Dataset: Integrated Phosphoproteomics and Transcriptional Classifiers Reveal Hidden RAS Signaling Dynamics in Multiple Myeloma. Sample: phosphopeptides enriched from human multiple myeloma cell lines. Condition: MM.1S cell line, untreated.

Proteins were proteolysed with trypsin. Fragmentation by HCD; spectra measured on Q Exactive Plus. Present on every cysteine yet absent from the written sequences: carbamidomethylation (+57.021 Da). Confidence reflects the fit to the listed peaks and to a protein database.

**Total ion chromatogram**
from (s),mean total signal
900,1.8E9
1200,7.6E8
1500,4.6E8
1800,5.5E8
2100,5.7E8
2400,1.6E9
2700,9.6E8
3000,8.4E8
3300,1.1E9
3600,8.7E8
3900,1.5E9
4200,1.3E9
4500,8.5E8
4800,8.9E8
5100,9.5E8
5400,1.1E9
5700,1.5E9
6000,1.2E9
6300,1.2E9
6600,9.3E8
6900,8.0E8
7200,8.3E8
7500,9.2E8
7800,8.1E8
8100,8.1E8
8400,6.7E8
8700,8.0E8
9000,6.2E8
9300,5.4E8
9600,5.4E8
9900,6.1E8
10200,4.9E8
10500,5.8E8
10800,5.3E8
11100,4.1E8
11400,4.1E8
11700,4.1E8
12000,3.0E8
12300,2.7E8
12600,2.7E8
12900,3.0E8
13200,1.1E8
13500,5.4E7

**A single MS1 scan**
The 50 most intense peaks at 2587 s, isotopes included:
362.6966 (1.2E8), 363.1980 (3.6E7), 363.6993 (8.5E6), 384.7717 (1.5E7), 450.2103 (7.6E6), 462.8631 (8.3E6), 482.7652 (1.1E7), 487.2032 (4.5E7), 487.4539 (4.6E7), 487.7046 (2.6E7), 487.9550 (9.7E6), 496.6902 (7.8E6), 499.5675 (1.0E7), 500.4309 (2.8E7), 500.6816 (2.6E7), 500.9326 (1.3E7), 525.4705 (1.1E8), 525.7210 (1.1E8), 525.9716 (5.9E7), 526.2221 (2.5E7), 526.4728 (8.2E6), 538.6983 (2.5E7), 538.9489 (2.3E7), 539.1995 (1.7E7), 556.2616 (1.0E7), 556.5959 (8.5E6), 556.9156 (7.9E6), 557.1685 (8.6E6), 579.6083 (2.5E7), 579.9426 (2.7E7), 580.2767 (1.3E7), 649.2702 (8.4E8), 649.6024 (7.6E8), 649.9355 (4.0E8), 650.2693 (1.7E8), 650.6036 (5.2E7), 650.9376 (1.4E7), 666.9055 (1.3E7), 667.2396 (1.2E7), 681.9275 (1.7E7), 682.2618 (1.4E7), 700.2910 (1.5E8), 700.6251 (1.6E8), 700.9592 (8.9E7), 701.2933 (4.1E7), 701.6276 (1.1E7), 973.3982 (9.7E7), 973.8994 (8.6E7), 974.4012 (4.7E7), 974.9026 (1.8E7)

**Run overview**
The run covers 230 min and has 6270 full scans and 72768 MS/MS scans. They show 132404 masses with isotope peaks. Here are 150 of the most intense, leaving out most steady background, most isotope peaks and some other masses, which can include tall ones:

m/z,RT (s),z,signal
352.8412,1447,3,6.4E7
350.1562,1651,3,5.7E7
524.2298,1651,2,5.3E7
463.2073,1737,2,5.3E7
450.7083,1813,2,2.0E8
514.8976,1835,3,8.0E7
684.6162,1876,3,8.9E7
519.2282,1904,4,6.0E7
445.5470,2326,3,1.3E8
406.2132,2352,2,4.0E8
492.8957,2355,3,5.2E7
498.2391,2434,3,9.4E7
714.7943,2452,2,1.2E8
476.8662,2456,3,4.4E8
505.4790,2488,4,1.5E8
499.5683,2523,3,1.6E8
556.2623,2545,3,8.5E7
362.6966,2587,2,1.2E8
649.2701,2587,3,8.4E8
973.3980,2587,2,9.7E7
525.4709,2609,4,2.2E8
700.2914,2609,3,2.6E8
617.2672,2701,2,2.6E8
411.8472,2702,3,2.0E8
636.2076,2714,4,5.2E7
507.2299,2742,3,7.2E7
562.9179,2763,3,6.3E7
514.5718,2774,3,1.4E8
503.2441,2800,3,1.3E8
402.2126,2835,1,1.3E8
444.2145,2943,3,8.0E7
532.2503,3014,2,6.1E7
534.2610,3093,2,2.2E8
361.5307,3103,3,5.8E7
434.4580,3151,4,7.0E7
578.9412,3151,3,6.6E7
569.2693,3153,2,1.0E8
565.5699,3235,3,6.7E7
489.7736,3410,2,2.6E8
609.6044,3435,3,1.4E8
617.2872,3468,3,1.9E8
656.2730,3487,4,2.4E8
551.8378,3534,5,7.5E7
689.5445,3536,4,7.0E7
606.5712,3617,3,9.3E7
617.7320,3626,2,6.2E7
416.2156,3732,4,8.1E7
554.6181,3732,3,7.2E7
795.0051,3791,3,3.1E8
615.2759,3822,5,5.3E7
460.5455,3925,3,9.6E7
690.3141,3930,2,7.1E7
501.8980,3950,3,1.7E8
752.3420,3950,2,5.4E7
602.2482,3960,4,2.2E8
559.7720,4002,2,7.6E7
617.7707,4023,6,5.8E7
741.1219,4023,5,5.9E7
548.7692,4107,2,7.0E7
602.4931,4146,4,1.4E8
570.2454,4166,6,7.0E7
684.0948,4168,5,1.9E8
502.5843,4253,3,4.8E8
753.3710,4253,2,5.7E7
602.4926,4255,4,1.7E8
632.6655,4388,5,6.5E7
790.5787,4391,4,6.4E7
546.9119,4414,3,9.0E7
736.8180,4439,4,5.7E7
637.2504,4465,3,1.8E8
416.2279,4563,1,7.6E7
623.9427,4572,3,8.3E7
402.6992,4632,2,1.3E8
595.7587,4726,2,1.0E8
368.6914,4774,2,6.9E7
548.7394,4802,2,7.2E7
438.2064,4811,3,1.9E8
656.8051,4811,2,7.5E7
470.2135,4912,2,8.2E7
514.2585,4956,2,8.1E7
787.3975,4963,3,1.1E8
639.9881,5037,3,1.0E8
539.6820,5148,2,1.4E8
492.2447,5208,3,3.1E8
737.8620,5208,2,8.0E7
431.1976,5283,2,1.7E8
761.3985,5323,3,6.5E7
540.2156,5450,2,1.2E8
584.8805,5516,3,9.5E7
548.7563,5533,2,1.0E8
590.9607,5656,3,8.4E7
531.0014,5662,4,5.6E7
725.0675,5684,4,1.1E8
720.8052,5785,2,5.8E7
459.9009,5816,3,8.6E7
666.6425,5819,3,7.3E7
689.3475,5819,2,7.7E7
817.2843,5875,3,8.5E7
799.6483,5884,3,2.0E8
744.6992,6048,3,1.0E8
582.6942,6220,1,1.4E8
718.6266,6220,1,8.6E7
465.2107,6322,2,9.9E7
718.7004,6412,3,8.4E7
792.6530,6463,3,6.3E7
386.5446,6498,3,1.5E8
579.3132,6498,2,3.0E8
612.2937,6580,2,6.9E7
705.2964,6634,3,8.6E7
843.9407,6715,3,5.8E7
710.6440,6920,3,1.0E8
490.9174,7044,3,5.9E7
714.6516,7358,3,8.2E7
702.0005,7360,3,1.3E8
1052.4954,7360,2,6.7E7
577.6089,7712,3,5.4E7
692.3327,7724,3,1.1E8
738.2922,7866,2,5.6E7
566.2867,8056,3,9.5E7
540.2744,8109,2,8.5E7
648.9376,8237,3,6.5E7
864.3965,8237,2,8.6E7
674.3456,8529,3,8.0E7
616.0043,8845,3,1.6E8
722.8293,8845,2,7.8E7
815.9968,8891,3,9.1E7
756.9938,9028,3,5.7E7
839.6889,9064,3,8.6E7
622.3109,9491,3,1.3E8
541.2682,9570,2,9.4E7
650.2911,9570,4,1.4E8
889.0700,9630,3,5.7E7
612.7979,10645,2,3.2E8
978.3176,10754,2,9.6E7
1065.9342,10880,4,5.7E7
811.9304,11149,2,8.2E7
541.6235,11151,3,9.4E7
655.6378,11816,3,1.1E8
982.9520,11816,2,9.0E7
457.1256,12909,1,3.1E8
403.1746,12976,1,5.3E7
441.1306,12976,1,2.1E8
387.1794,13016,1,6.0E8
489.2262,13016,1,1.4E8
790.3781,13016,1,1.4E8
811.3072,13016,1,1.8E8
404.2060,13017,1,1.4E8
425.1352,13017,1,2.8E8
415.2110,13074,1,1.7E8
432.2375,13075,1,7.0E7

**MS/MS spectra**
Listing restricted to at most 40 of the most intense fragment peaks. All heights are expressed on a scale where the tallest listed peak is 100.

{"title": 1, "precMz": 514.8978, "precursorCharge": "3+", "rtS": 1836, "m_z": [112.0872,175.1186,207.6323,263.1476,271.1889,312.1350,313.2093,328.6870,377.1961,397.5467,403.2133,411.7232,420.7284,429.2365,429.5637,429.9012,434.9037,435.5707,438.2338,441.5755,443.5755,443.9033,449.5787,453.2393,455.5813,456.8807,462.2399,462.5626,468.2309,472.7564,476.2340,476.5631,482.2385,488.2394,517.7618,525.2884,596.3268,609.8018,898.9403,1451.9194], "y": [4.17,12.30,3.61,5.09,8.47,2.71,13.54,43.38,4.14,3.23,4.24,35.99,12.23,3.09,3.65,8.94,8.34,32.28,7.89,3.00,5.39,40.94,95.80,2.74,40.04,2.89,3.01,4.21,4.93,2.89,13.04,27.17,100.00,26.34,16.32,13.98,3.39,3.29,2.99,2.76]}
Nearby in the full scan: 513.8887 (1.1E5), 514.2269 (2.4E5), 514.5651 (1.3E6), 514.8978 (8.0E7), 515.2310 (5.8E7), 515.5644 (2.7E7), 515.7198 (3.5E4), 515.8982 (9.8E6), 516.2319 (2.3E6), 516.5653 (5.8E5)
Best hit: RRET[Phospho]PS[Phospho]PRPMR (confidence 0.99)
Source protein: Serine/arginine repetitive matrix protein 2 (SRRM2, Q9UQ35)
Identified fragments:
112.0872,immonium R-NH3
175.1186,y1
263.1476,b4-H3PO4++
312.1350,b4++
313.2093,b2
328.6870,y5++
403.2133,y3
411.7232,y7-H3PO4++
482.2385,p-H3PO4+++
525.2884,b4-H3PO4

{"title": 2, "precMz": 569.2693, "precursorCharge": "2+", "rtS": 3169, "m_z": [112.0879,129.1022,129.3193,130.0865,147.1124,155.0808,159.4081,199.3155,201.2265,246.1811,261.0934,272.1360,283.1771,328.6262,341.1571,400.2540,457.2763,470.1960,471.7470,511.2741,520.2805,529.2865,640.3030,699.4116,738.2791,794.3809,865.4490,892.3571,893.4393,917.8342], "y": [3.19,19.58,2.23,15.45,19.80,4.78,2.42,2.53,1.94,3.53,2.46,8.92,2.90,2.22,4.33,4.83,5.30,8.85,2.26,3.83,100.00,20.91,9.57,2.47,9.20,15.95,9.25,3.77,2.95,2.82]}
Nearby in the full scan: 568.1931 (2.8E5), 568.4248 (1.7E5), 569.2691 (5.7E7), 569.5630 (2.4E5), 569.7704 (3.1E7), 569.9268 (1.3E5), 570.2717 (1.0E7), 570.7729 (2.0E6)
Best hit: RDS[Phospho]ELGPGVK (confidence 0.99)
Source protein: Formin-like protein 1 (FMNL1, O95466)
Identified fragments:
112.0879,immonium R-NH3
129.1022,y1-H2O
130.0865,y1-NH3
147.1124,y1
155.0808,int GP
246.1811,y2
272.1360,b2
341.1571,b3-H3PO4
400.2540,y4
457.2763,y5
470.1960,b4-H3PO4
520.2805,p-H3PO4++
640.3030,b6-H3PO4
699.4116,y7
738.2791,b6
794.3809,b8-H3PO4
892.3571,b8
893.4393,b9-H3PO4

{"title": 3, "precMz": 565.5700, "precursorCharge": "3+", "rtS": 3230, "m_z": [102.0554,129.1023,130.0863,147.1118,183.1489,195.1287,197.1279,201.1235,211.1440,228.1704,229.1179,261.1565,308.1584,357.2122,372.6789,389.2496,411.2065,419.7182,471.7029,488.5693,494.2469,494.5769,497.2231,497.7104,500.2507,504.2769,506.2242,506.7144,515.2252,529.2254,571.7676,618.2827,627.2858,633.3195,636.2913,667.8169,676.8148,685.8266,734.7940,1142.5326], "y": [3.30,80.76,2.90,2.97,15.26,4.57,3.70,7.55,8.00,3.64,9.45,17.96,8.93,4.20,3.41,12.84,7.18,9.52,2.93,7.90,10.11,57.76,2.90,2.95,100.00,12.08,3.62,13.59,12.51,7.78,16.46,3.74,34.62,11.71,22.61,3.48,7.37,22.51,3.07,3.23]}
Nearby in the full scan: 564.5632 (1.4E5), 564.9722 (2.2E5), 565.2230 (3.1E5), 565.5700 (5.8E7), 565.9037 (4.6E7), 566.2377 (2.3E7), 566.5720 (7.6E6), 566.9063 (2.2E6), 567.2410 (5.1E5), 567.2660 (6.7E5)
Best hit: KVELS[Phospho]ES[Phospho]EEDKGGK (confidence 0.99)
Source protein: Serine/arginine repetitive matrix protein 1 (SRRM1, Q8IYB3)
Identified fragments:
102.0554,immonium E
129.1023,y1-H2O
130.0863,y1-NH3
147.1118,y1
195.1287,y4++
211.1440,b2-NH3
228.1704,b2
261.1565,y3
308.1584,y6-H2O++
357.2122,b3
372.6789,y7-H2O++
389.2496,y4
504.2769,y5
633.3195,y6

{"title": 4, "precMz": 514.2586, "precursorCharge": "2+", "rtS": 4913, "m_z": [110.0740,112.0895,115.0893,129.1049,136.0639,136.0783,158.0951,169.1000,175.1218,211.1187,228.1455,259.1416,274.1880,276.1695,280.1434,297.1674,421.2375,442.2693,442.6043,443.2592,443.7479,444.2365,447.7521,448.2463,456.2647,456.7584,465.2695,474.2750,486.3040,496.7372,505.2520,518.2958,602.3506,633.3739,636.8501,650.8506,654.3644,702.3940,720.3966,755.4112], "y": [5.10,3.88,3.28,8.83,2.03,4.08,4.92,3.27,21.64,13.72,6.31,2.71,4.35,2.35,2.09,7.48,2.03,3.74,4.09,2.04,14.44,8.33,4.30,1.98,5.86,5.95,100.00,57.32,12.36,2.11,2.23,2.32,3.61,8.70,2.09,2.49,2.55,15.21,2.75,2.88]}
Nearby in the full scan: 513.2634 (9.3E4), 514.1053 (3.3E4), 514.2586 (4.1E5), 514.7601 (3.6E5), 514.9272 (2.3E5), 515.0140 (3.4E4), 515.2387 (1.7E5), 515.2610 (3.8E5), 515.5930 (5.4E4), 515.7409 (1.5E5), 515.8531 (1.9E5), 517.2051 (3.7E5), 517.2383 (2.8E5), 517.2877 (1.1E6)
Best hit: ARS[Phospho]FPLTR (confidence 0.99)
Source protein: Pro-interleukin-16 (IL16, Q14005)
Identified fragments:
158.0951,y1-NH3
175.1218,y1
211.1187,b2-NH3
228.1455,b2
259.1416,y2-NH3
276.1695,y2
297.1674,b3-H3PO4
444.2365,b4-H3PO4
465.2695,p-H3PO4++
486.3040,y4
505.2520,p-H2O++
633.3739,y5
654.3644,b6-H3PO4
702.3940,y6-H3PO4
755.4112,b7-H3PO4

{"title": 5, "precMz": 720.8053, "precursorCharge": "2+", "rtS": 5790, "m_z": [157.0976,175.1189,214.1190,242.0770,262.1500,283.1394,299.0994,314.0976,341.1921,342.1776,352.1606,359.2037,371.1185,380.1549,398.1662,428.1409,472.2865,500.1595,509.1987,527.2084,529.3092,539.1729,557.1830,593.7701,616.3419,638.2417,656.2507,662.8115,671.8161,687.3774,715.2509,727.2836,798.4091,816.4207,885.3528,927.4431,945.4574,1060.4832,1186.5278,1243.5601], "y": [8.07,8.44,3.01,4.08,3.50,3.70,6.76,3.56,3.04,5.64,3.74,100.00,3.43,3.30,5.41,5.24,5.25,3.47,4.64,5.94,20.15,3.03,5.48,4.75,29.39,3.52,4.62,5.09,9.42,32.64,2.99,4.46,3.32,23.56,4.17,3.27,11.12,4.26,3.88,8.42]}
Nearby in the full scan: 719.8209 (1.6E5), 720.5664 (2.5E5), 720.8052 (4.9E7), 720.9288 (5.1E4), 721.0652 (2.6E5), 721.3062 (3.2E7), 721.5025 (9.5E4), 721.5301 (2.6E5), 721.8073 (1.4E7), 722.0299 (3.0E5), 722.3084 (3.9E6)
Best hit: VGGS[Phospho]DEEASGIPSR (confidence 0.99)
Source protein: Suppressor of SWI4 1 homolog (PPAN, Q9NQ55)
Identified fragments:
157.0976,b2
175.1189,y1
214.1190,b3
262.1500,y2
283.1394,b4-H3PO4
341.1921,y3-H2O
342.1776,y3-NH3
359.2037,y3
398.1662,b5-H3PO4
472.2865,y4
527.2084,b6-H3PO4
529.3092,y5
593.7701,y12-H3PO4++
616.3419,y6
656.2507,b7-H3PO4
671.8161,p-H3PO4++
687.3774,y7
727.2836,b8-H3PO4
798.4091,y8-H2O
816.4207,y8
927.4431,y9-H2O
945.4574,y9
1060.4832,y10
1186.5278,y12-H3PO4
1243.5601,y13-H3PO4

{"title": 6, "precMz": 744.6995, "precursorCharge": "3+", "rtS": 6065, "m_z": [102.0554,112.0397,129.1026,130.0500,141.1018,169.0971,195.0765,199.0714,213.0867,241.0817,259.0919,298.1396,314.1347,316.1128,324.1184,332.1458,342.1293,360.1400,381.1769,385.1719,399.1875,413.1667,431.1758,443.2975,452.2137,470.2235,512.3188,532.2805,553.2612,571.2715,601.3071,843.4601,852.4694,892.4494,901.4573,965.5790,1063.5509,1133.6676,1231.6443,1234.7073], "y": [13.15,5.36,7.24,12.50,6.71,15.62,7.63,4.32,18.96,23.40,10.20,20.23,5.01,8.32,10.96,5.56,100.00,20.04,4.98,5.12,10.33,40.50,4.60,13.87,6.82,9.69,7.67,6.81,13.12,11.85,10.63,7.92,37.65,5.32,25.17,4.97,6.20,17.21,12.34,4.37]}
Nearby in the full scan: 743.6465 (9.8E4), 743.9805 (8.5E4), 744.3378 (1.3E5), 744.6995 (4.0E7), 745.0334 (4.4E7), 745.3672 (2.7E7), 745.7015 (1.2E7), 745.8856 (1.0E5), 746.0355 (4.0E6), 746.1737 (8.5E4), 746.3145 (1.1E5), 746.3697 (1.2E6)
Best hit: [Acetyl]-SETAPAETATPAPVEKS[Phospho]PAKK (confidence 0.90)
Source protein: Histone H1.5 (H1-5, P16401)
Identified fragments:
102.0554,a1
129.1026,y1-H2O
130.0500,b1
141.1018,int AP-CO
169.0971,int AP
241.0817,b2-H2O
259.0919,b2
298.1396,int PAE
332.1458,a3
342.1293,b3-H2O
360.1400,b3
399.1875,int ETAP
413.1667,b4-H2O
431.1758,b4
443.2975,y4
470.2235,int PAETA
512.3188,y5-H3PO4
532.2805,y9++
571.2715,int PAETAT
852.4694,y17-H3PO4++
892.4494,y17-H2O++
901.4573,y17++
965.5790,y9-H3PO4
1063.5509,y9
1133.6676,y11-H3PO4
1231.6443,y11
1234.7073,y12-H3PO4

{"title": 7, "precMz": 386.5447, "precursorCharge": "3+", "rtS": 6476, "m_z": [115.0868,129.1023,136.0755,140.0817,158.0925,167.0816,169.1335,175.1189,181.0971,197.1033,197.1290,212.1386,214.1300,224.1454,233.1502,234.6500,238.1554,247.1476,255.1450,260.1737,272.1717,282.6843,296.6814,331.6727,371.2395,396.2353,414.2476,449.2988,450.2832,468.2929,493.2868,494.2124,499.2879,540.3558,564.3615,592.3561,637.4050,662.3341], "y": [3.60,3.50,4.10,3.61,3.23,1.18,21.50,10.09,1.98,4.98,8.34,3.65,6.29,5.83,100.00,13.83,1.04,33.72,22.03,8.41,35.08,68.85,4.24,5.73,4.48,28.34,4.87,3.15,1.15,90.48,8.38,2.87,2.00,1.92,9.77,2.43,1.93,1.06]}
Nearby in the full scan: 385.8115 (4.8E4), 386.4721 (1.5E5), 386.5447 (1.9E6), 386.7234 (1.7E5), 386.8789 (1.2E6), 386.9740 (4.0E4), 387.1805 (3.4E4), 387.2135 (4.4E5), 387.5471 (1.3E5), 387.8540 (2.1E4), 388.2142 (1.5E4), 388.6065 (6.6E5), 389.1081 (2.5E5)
Best hit: GRLS[Phospho]PVPVPR (confidence 0.99)
Source protein: RNA-binding protein Raly (RALY, Q9UKM9)
Identified fragments:
158.0925,y1-NH3
169.1335,int PV-CO
175.1189,y1
197.1033,b2-NH3
197.1290,int PV
214.1300,b2
234.6500,y4++
247.1476,b5-H3PO4++
255.1450,y2-NH3
272.1717,y2
296.6814,b6-H3PO4++
371.2395,y3
396.2353,b4-H3PO4
450.2832,y4-H2O
468.2929,y4
493.2868,b5-H3PO4
494.2124,b4
592.3561,b6-H3PO4

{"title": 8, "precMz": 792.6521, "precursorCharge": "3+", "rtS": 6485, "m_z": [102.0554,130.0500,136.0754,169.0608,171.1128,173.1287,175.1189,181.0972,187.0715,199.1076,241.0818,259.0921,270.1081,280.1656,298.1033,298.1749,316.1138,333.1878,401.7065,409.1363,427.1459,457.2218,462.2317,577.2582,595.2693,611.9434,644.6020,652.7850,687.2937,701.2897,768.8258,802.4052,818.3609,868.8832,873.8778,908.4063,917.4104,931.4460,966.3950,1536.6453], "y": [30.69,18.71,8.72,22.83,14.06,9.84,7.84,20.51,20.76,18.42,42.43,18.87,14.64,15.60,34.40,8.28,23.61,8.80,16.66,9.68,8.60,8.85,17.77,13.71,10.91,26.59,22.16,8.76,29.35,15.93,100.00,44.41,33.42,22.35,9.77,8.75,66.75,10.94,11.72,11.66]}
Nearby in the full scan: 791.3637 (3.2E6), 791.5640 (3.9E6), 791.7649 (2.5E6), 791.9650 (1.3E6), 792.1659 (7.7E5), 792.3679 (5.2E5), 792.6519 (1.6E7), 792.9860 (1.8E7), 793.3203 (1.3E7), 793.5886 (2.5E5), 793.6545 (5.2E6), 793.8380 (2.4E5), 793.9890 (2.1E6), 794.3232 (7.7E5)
Best hit: EGEEPTVYS[Phospho]DEEEPKDESAR (confidence 0.99)
Source protein: Membrane-associated progesterone receptor component 1 (PGRMC1, O00264)
Identified fragments:
102.0554,a1
136.0754,immonium Y
169.0608,b2-H2O
171.1128,int PT-CO
175.1189,y1
181.0972,int PT-H2O
187.0715,b2
199.1076,int PT
241.0818,int EE-H2O
259.0921,int EE
280.1656,int PTV-H2O
298.1033,b3-H2O
298.1749,int PTV
316.1138,b3
333.1878,y3
401.7065,y7++
427.1459,b4-H2O
457.2218,y8-H2O++
462.2317,y4
577.2582,y5
595.2693,y10++
652.7850,y11++
687.2937,y12-H3PO4++
768.8258,y13-H3PO4++
802.4052,y7
818.3609,y14-H3PO4++
868.8832,y15-H3PO4++
917.4104,y16-H3PO4++
931.4460,y8
966.3950,y16++
1536.6453,y13-H3PO4

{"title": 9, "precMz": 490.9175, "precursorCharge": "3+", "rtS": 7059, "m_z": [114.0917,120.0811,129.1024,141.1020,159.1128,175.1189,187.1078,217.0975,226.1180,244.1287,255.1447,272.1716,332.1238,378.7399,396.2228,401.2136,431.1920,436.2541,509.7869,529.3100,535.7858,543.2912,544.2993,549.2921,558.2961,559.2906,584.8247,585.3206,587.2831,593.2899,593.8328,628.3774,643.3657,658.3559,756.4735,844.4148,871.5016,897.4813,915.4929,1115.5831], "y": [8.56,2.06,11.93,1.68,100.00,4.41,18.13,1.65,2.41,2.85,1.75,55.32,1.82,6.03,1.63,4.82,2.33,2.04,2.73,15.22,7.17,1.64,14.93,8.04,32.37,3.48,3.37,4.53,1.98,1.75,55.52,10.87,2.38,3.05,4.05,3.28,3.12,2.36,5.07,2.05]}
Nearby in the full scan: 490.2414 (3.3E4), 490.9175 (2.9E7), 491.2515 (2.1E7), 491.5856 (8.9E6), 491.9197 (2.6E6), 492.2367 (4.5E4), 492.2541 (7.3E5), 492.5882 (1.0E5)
Best hit: SVVS[Phospho]FDKVKEPR (confidence 0.99)
Source protein: Scaffold attachment factor B1 (SAFB, Q15424)
Identified fragments:
120.0811,immonium F
159.1128,a2
175.1189,y1
187.1078,b2
244.1287,int DK
255.1447,y2-NH3
272.1716,y2
378.7399,y6++
401.2136,y3
436.2541,y7++
509.7869,y8++
529.3100,y4
544.2993,y9-H3PO4++
593.2899,y9++
593.8328,y10-H3PO4++
628.3774,y5
643.3657,y11-H3PO4++
756.4735,y6
871.5016,y7

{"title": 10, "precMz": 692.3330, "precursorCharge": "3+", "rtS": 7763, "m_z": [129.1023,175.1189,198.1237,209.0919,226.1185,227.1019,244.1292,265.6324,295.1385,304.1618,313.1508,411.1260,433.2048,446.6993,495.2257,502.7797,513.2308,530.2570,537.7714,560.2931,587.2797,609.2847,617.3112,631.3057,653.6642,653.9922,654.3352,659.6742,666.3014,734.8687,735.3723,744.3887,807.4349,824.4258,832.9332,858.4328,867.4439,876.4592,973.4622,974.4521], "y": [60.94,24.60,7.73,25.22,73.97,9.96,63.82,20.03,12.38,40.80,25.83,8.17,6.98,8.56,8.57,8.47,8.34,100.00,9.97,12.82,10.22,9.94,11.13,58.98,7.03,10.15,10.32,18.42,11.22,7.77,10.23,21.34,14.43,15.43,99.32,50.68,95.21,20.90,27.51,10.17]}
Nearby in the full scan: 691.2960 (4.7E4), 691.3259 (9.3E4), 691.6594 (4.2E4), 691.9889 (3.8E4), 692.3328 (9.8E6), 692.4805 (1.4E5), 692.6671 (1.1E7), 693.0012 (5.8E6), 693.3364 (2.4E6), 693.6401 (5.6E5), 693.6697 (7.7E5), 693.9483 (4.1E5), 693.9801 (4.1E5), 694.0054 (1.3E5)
Best hit: DKS[Phospho]PVREPIDNLTPEER (confidence 0.99)
Source protein: RNA-binding protein 39 (RBM39, Q14498)
Identified fragments:
175.1189,y1
226.1185,b2-H2O
227.1019,b2-NH3
244.1292,b2
265.6324,y4++
304.1618,y2
313.1508,b3-H3PO4
411.1260,b3
433.2048,y3
446.6993,b7++
495.2257,b8++
502.7797,b9-H3PO4++
513.2308,y4-NH3
530.2570,y4
560.2931,b10-H3PO4++
609.2847,b10++
617.3112,b11-H3PO4++
631.3057,y5
653.9922,y16+++
659.6742,p-H3PO4+++
666.3014,b11++
734.8687,y12++
735.3723,y12++ M+1
744.3887,y6
824.4258,y14-NH3++
832.9332,y14++
858.4328,y7
867.4439,y15-H3PO4++
973.4622,y8

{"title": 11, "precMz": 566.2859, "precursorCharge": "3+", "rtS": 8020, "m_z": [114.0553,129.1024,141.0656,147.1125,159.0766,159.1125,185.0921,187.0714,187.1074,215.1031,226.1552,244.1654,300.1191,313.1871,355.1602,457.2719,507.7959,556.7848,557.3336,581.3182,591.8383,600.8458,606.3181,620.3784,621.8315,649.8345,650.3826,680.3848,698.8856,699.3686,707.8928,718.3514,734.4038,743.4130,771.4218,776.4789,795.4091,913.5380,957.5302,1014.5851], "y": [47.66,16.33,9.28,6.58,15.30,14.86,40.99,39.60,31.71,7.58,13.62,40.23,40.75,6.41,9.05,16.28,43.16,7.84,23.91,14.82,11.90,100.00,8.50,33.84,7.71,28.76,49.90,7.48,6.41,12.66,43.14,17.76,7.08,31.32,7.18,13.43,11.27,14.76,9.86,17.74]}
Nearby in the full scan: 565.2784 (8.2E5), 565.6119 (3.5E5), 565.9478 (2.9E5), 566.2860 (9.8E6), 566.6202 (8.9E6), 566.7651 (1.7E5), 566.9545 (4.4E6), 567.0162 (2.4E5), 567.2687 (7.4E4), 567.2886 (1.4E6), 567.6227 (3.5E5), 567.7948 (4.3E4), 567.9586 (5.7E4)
Best hit: [Acetyl]-AADVSVTHRPPLS[Phospho]PK (confidence 0.99)
Source protein: Isoform 2 of Ribonucleoprotein PTB-binding 1 (RAVER1, Q8IY67-2) (or a close relative)
Identified fragments:
114.0553,b1
129.1024,y1-H2O
147.1125,y1
159.0766,int AD-CO
159.1125,int VS-CO
185.0921,b2
187.0714,int AD
187.1074,int VS
215.1031,int DV
226.1552,y2-H2O
244.1654,y2
300.1191,b3
313.1871,y3-H3PO4
457.2719,y8-H3PO4++
507.7959,y9-H3PO4++
556.7848,y9++
557.3336,y10-H3PO4++
600.8458,y11-H3PO4++
606.3181,y10++
620.3784,y6-H3PO4
649.8345,y11++
650.3826,y12-H3PO4++
699.3686,y12++
707.8928,y13-H3PO4++
718.3514,y6
743.4130,y14-H3PO4++
776.4789,y7-H3PO4
913.5380,y8-H3PO4
1014.5851,y9-H3PO4

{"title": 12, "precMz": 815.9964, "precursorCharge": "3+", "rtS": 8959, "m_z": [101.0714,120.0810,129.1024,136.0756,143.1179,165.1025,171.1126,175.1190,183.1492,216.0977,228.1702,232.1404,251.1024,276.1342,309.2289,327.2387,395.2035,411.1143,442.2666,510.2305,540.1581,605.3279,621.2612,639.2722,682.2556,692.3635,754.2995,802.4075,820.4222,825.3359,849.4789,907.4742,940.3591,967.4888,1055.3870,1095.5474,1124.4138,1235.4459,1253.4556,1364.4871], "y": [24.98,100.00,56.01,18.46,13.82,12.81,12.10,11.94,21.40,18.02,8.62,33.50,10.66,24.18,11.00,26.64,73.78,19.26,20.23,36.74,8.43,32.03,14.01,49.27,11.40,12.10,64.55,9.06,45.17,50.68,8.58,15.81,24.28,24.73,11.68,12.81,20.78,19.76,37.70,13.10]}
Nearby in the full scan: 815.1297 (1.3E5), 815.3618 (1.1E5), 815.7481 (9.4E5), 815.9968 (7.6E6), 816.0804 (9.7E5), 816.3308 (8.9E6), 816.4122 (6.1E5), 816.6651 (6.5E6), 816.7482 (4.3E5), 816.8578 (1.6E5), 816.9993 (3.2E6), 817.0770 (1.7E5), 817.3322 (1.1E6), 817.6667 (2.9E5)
Best hit: KVVDYSQFQES[Phospho]DDADEDYGR (confidence 0.99)
Source protein: Nuclear ubiquitous casein and cyclin-dependent kinase substrate 1 (NUCKS1, Q9H1E3)
Identified fragments:
101.0714,immonium Q
120.0810,immonium F
136.0756,immonium Y
175.1190,y1
216.0977,int SQ
228.1702,b2
232.1404,y2
251.1024,int YS
276.1342,int QF
309.2289,b3-H2O
327.2387,b3
395.2035,y3
442.2666,b4
510.2305,y4
605.3279,b5
621.2612,y5-H2O
639.2722,y5
692.3635,b6
754.2995,y6
802.4075,b7-H2O
820.4222,b7
825.3359,y7
940.3591,y8
967.4888,b8
1055.3870,y9
1095.5474,b9
1124.4138,y10-H3PO4
1253.4556,y11-H3PO4

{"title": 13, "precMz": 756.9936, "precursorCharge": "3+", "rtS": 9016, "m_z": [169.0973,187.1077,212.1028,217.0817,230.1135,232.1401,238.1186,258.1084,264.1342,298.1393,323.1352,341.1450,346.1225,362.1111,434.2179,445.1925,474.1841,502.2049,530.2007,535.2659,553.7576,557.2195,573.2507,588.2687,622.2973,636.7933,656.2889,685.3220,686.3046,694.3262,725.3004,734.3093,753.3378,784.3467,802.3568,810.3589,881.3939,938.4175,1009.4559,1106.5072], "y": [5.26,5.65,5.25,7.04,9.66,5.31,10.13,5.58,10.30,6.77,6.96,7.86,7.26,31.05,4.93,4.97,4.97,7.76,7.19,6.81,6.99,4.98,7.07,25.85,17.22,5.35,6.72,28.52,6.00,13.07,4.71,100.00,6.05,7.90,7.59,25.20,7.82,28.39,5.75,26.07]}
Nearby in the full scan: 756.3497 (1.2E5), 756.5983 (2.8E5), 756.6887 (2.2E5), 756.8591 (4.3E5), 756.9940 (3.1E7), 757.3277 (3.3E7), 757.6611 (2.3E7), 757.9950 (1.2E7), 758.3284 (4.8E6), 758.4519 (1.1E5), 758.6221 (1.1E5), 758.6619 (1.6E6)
Best hit: VSEEQTQPPS[Phospho]PAGAGMSTAMGR (confidence 0.99)
Source protein: Gamma-interferon-inducible protein 16 (IFI16, Q16666)
Identified fragments:
169.0973,b2-H2O
187.1077,b2
212.1028,int QT-H2O
217.0817,int SE
230.1135,int QT
232.1401,y2
258.1084,int EQ
298.1393,b3-H2O
346.1225,int SEE
362.1111,int PPS[Phospho]
434.2179,y4
445.1925,b4
474.1841,int SEEQ
530.2007,int PPS[Phospho]PA
535.2659,y5
553.7576,y12++
573.2507,b5
588.2687,y13-H3PO4++
622.2973,y6
636.7933,y14-H3PO4++
656.2889,b6-H2O
685.3220,y15-H3PO4++
725.3004,y15-H2O++
734.3093,y15++
753.3378,y7
784.3467,b7-H2O
802.3568,b7
810.3589,y8
881.3939,y9
938.4175,y10
1009.4559,y11
1106.5072,y12

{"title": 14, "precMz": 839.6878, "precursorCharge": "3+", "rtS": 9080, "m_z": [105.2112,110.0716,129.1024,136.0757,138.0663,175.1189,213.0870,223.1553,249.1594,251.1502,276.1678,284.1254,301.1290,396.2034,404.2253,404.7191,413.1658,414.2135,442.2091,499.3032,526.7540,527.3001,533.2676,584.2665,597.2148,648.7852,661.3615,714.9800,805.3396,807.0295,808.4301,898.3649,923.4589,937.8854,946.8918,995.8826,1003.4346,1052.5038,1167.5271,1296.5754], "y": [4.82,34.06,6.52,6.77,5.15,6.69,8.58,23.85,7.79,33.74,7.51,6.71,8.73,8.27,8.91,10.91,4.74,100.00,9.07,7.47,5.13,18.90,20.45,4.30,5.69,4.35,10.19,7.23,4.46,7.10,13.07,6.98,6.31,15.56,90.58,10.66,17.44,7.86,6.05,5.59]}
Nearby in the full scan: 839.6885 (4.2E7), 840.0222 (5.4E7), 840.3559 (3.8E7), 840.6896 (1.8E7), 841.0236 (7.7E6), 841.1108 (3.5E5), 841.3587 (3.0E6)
Best hit: IYHLPDAES[Phospho]DEDEDFKEQTR (confidence 0.99)
Source protein: Septin-2 (SEPTIN2, Q15019)
Identified fragments:
110.0716,immonium H
136.0757,immonium Y
175.1189,y1
213.0870,int PD
223.1553,int HL-CO
249.1594,a2
251.1502,int HL
276.1678,y2
284.1254,int PDA
301.1290,int YH
396.2034,b3-H2O
404.2253,y3
404.7191,y6++
413.1658,int PDAE
414.2135,b3
499.3032,a4
526.7540,y8++
527.3001,b4
533.2676,y4
584.2665,y9++
648.7852,y10++
661.3615,y5
805.3396,y13-H3PO4++
807.0295,p-H3PO4+++
808.4301,y6
898.3649,y15-H3PO4++
923.4589,y7
946.8918,y16-H3PO4++
995.8826,y16++
1003.4346,y17-H3PO4++
1052.5038,y8
1167.5271,y9
1296.5754,y10

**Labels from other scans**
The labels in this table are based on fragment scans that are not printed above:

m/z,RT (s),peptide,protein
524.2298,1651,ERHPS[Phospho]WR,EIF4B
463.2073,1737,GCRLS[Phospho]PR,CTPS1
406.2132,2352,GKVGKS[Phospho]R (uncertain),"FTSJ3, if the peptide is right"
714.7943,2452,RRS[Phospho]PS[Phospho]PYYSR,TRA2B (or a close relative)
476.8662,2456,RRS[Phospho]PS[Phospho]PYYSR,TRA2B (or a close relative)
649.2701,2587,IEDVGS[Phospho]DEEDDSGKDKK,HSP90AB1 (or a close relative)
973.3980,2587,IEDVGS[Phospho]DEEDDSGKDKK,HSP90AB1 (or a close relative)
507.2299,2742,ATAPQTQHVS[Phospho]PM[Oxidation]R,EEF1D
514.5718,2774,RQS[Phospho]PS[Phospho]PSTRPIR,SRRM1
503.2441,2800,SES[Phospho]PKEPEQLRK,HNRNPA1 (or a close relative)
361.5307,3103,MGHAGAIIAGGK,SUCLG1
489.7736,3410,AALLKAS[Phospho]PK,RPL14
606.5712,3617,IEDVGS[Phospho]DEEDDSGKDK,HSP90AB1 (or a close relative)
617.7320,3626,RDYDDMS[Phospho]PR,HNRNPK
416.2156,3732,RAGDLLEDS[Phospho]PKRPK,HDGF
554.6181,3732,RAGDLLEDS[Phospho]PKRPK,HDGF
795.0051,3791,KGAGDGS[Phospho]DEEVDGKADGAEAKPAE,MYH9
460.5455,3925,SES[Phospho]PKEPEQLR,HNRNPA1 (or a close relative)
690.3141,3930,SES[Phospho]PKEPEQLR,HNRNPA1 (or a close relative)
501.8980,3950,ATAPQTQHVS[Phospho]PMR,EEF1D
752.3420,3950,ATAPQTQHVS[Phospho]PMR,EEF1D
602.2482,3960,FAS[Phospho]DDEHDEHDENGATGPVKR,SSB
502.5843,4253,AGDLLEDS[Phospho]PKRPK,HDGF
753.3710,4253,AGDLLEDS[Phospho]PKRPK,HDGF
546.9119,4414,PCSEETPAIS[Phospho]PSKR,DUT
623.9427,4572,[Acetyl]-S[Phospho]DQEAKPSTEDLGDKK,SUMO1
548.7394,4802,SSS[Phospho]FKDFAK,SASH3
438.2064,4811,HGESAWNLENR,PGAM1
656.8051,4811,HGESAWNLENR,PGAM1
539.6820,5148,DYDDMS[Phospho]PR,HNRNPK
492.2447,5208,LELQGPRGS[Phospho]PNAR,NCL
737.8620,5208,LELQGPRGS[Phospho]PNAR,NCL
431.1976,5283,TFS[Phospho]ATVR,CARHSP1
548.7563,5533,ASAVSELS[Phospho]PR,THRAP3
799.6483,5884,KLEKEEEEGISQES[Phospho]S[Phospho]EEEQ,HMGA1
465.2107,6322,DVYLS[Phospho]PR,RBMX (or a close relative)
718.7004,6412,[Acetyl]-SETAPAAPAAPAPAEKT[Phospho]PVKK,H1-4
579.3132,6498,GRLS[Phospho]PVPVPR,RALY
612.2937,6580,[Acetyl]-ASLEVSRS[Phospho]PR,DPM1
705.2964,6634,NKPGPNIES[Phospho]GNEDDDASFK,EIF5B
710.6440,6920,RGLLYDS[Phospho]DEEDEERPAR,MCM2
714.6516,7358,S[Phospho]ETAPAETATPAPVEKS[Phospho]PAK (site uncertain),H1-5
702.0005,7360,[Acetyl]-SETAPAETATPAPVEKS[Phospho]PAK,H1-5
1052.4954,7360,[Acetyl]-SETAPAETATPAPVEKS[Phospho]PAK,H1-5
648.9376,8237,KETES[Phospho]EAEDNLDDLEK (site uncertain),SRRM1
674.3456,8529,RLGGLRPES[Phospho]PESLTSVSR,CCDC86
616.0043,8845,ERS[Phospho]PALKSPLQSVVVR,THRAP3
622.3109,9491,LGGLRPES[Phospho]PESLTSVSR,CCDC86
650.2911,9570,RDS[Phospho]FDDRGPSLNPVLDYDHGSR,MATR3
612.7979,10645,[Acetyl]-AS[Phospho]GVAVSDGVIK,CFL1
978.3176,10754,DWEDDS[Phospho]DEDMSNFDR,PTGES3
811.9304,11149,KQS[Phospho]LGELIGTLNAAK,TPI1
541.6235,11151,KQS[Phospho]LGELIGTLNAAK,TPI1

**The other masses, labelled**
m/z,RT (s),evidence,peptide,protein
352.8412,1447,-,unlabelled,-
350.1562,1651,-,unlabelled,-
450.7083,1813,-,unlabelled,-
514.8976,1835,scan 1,RRET[Phospho]PS[Phospho]PRPMR,SRRM2
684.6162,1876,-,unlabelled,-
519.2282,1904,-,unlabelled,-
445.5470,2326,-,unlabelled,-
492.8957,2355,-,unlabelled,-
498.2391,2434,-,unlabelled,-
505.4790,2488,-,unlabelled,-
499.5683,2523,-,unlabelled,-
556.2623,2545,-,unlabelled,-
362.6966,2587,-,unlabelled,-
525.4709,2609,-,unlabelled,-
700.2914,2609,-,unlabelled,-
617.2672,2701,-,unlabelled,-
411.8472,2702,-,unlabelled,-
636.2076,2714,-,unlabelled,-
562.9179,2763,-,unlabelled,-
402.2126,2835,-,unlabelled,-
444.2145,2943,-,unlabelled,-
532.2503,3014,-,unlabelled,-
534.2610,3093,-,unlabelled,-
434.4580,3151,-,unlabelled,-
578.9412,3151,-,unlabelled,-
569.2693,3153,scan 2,RDS[Phospho]ELGPGVK,FMNL1
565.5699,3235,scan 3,KVELS[Phospho]ES[Phospho]EEDKGGK,SRRM1
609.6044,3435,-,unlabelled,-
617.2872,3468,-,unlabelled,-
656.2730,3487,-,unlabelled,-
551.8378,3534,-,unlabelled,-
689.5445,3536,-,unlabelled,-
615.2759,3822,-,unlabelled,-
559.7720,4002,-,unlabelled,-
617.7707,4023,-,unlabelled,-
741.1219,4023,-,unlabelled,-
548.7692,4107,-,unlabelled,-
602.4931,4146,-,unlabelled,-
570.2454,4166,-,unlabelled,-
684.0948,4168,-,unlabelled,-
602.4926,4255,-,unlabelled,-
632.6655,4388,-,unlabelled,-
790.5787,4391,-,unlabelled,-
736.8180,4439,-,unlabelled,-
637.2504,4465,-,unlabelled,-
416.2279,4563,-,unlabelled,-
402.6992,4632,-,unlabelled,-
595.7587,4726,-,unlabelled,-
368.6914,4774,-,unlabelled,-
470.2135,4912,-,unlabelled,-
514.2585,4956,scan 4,ARS[Phospho]FPLTR,IL16
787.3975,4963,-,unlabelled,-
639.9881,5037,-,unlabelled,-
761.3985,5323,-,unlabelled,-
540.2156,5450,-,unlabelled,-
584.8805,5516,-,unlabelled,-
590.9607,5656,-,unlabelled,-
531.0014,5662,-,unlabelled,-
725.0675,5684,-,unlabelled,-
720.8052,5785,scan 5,VGGS[Phospho]DEEASGIPSR,PPAN
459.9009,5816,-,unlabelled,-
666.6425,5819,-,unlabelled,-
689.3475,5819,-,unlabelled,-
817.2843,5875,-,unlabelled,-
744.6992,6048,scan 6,[Acetyl]-SETAPAETATPAPVEKS[Phospho]PAKK,H1-5
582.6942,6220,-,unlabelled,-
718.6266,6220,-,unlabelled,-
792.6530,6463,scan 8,EGEEPTVYS[Phospho]DEEEPKDESAR,PGRMC1
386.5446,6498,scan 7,GRLS[Phospho]PVPVPR,RALY
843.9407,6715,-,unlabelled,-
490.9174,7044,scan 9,SVVS[Phospho]FDKVKEPR,SAFB
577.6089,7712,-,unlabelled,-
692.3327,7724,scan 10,DKS[Phospho]PVREPIDNLTPEER,RBM39
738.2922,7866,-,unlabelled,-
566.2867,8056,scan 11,[Acetyl]-AADVSVTHRPPLS[Phospho]PK,RAVER1 (or a close relative)
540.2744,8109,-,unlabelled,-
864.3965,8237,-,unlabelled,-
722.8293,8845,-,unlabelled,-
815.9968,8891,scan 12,KVVDYSQFQES[Phospho]DDADEDYGR,NUCKS1
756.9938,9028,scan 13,VSEEQTQPPS[Phospho]PAGAGMSTAMGR,IFI16
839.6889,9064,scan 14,IYHLPDAES[Phospho]DEDEDFKEQTR,SEPTIN2
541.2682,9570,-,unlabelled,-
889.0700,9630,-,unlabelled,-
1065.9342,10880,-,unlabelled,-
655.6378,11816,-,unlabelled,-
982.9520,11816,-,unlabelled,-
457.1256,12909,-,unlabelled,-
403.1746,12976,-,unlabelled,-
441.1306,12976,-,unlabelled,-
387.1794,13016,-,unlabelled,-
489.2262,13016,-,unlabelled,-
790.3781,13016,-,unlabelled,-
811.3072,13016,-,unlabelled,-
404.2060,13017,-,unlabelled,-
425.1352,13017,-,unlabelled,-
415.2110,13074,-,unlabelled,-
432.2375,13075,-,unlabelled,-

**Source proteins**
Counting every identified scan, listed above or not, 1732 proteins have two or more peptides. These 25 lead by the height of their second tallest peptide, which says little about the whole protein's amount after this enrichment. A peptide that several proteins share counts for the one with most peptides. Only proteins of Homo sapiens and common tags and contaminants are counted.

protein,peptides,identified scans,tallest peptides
"Calnexin (CANX, P27824)",11,145,5.4E8 1.6E8 2.6E7
"Thyroid hormone receptor-associated protein 3 (THRAP3, Q9Y2W1)",25,146,1.6E8 1.0E8 3.5E7
"DNA replication licensing factor MCM2 (MCM2, P49736)",12,108,1.5E8 1.0E8 4.0E7
"Histone H1.5 (H1-5, P16401)",5,81,1.3E8 1.0E8 2.0E7
"Heterogeneous nuclear ribonucleoprotein A1 (HNRNPA1, P09651)",8,72,1.3E8 9.6E7 1.2E7
"Heat shock protein HSP 90-beta (HSP90AB1, P08238)",22,101,8.4E8 9.3E7 6.9E6
"Transformer-2 protein homolog beta (TRA2B, P62995)",10,91,4.4E8 9.2E7 1.2E7
"Hepatoma-derived growth factor (HDGF, P51858)",11,90,4.8E8 8.1E7 2.2E7
"Coiled-coil domain-containing protein 86 (CCDC86, Q9H6F5)",14,115,1.3E8 8.0E7 3.4E7
"Serine/arginine repetitive matrix protein 1 (SRRM1, Q8IYB3)",45,486,1.4E8 6.7E7 6.5E7
"Heterogeneous nuclear ribonucleoprotein K (HNRNPK, P61978)",10,40,1.4E8 6.2E7 5.0E6
"Bcl-2-associated transcription factor 1 (BCLAF1, Q9NYF8)",34,169,5.1E7 5.0E7 3.8E7
"Nuclear ubiquitous casein and cyclin-dependent kinase substrate 1 (NUCKS1, Q9H1E3)",15,162,9.1E7 5.0E7 3.8E7
"Splicing factor U2AF 65 kDa subunit (U2AF2, P26368)",3,27,5.0E7 4.7E7 6.2E6
"Histone H1.4 (H1-4, P10412)",11,78,8.4E7 4.4E7 1.4E7
"Nucleolin (NCL, P19338)",22,68,3.1E8 4.4E7 2.0E7
"Serine/arginine repetitive matrix protein 2 (SRRM2, Q9UQ35)",97,488,8.0E7 3.9E7 3.2E7
"Peptidyl-prolyl cis-trans isomerase G (PPIG, Q13427)",10,82,4.8E7 3.8E7 2.9E7
"Eukaryotic translation initiation factor 5B (EIF5B, O60841)",12,80,8.6E7 3.8E7 3.0E7
"Membrane-associated progesterone receptor component 1 (PGRMC1, O00264)",5,26,6.3E7 3.8E7 7.1E6
"Treacle protein (TCOF1, Q13428)",21,96,3.6E7 3.2E7 3.0E7
"Matrin-3 (MATR3, P43243)",13,58,1.4E8 3.2E7 3.5E6
"Lupus La protein (SSB, P05455)",5,33,2.2E8 3.0E7 1.5E7
"RNA-binding protein 14 (RBM14, Q96PK6)",12,102,4.0E7 2.9E7 9.7E6
"Myosin-9 (MYH9, P35579)",9,59,3.1E8 2.8E7 1.1E6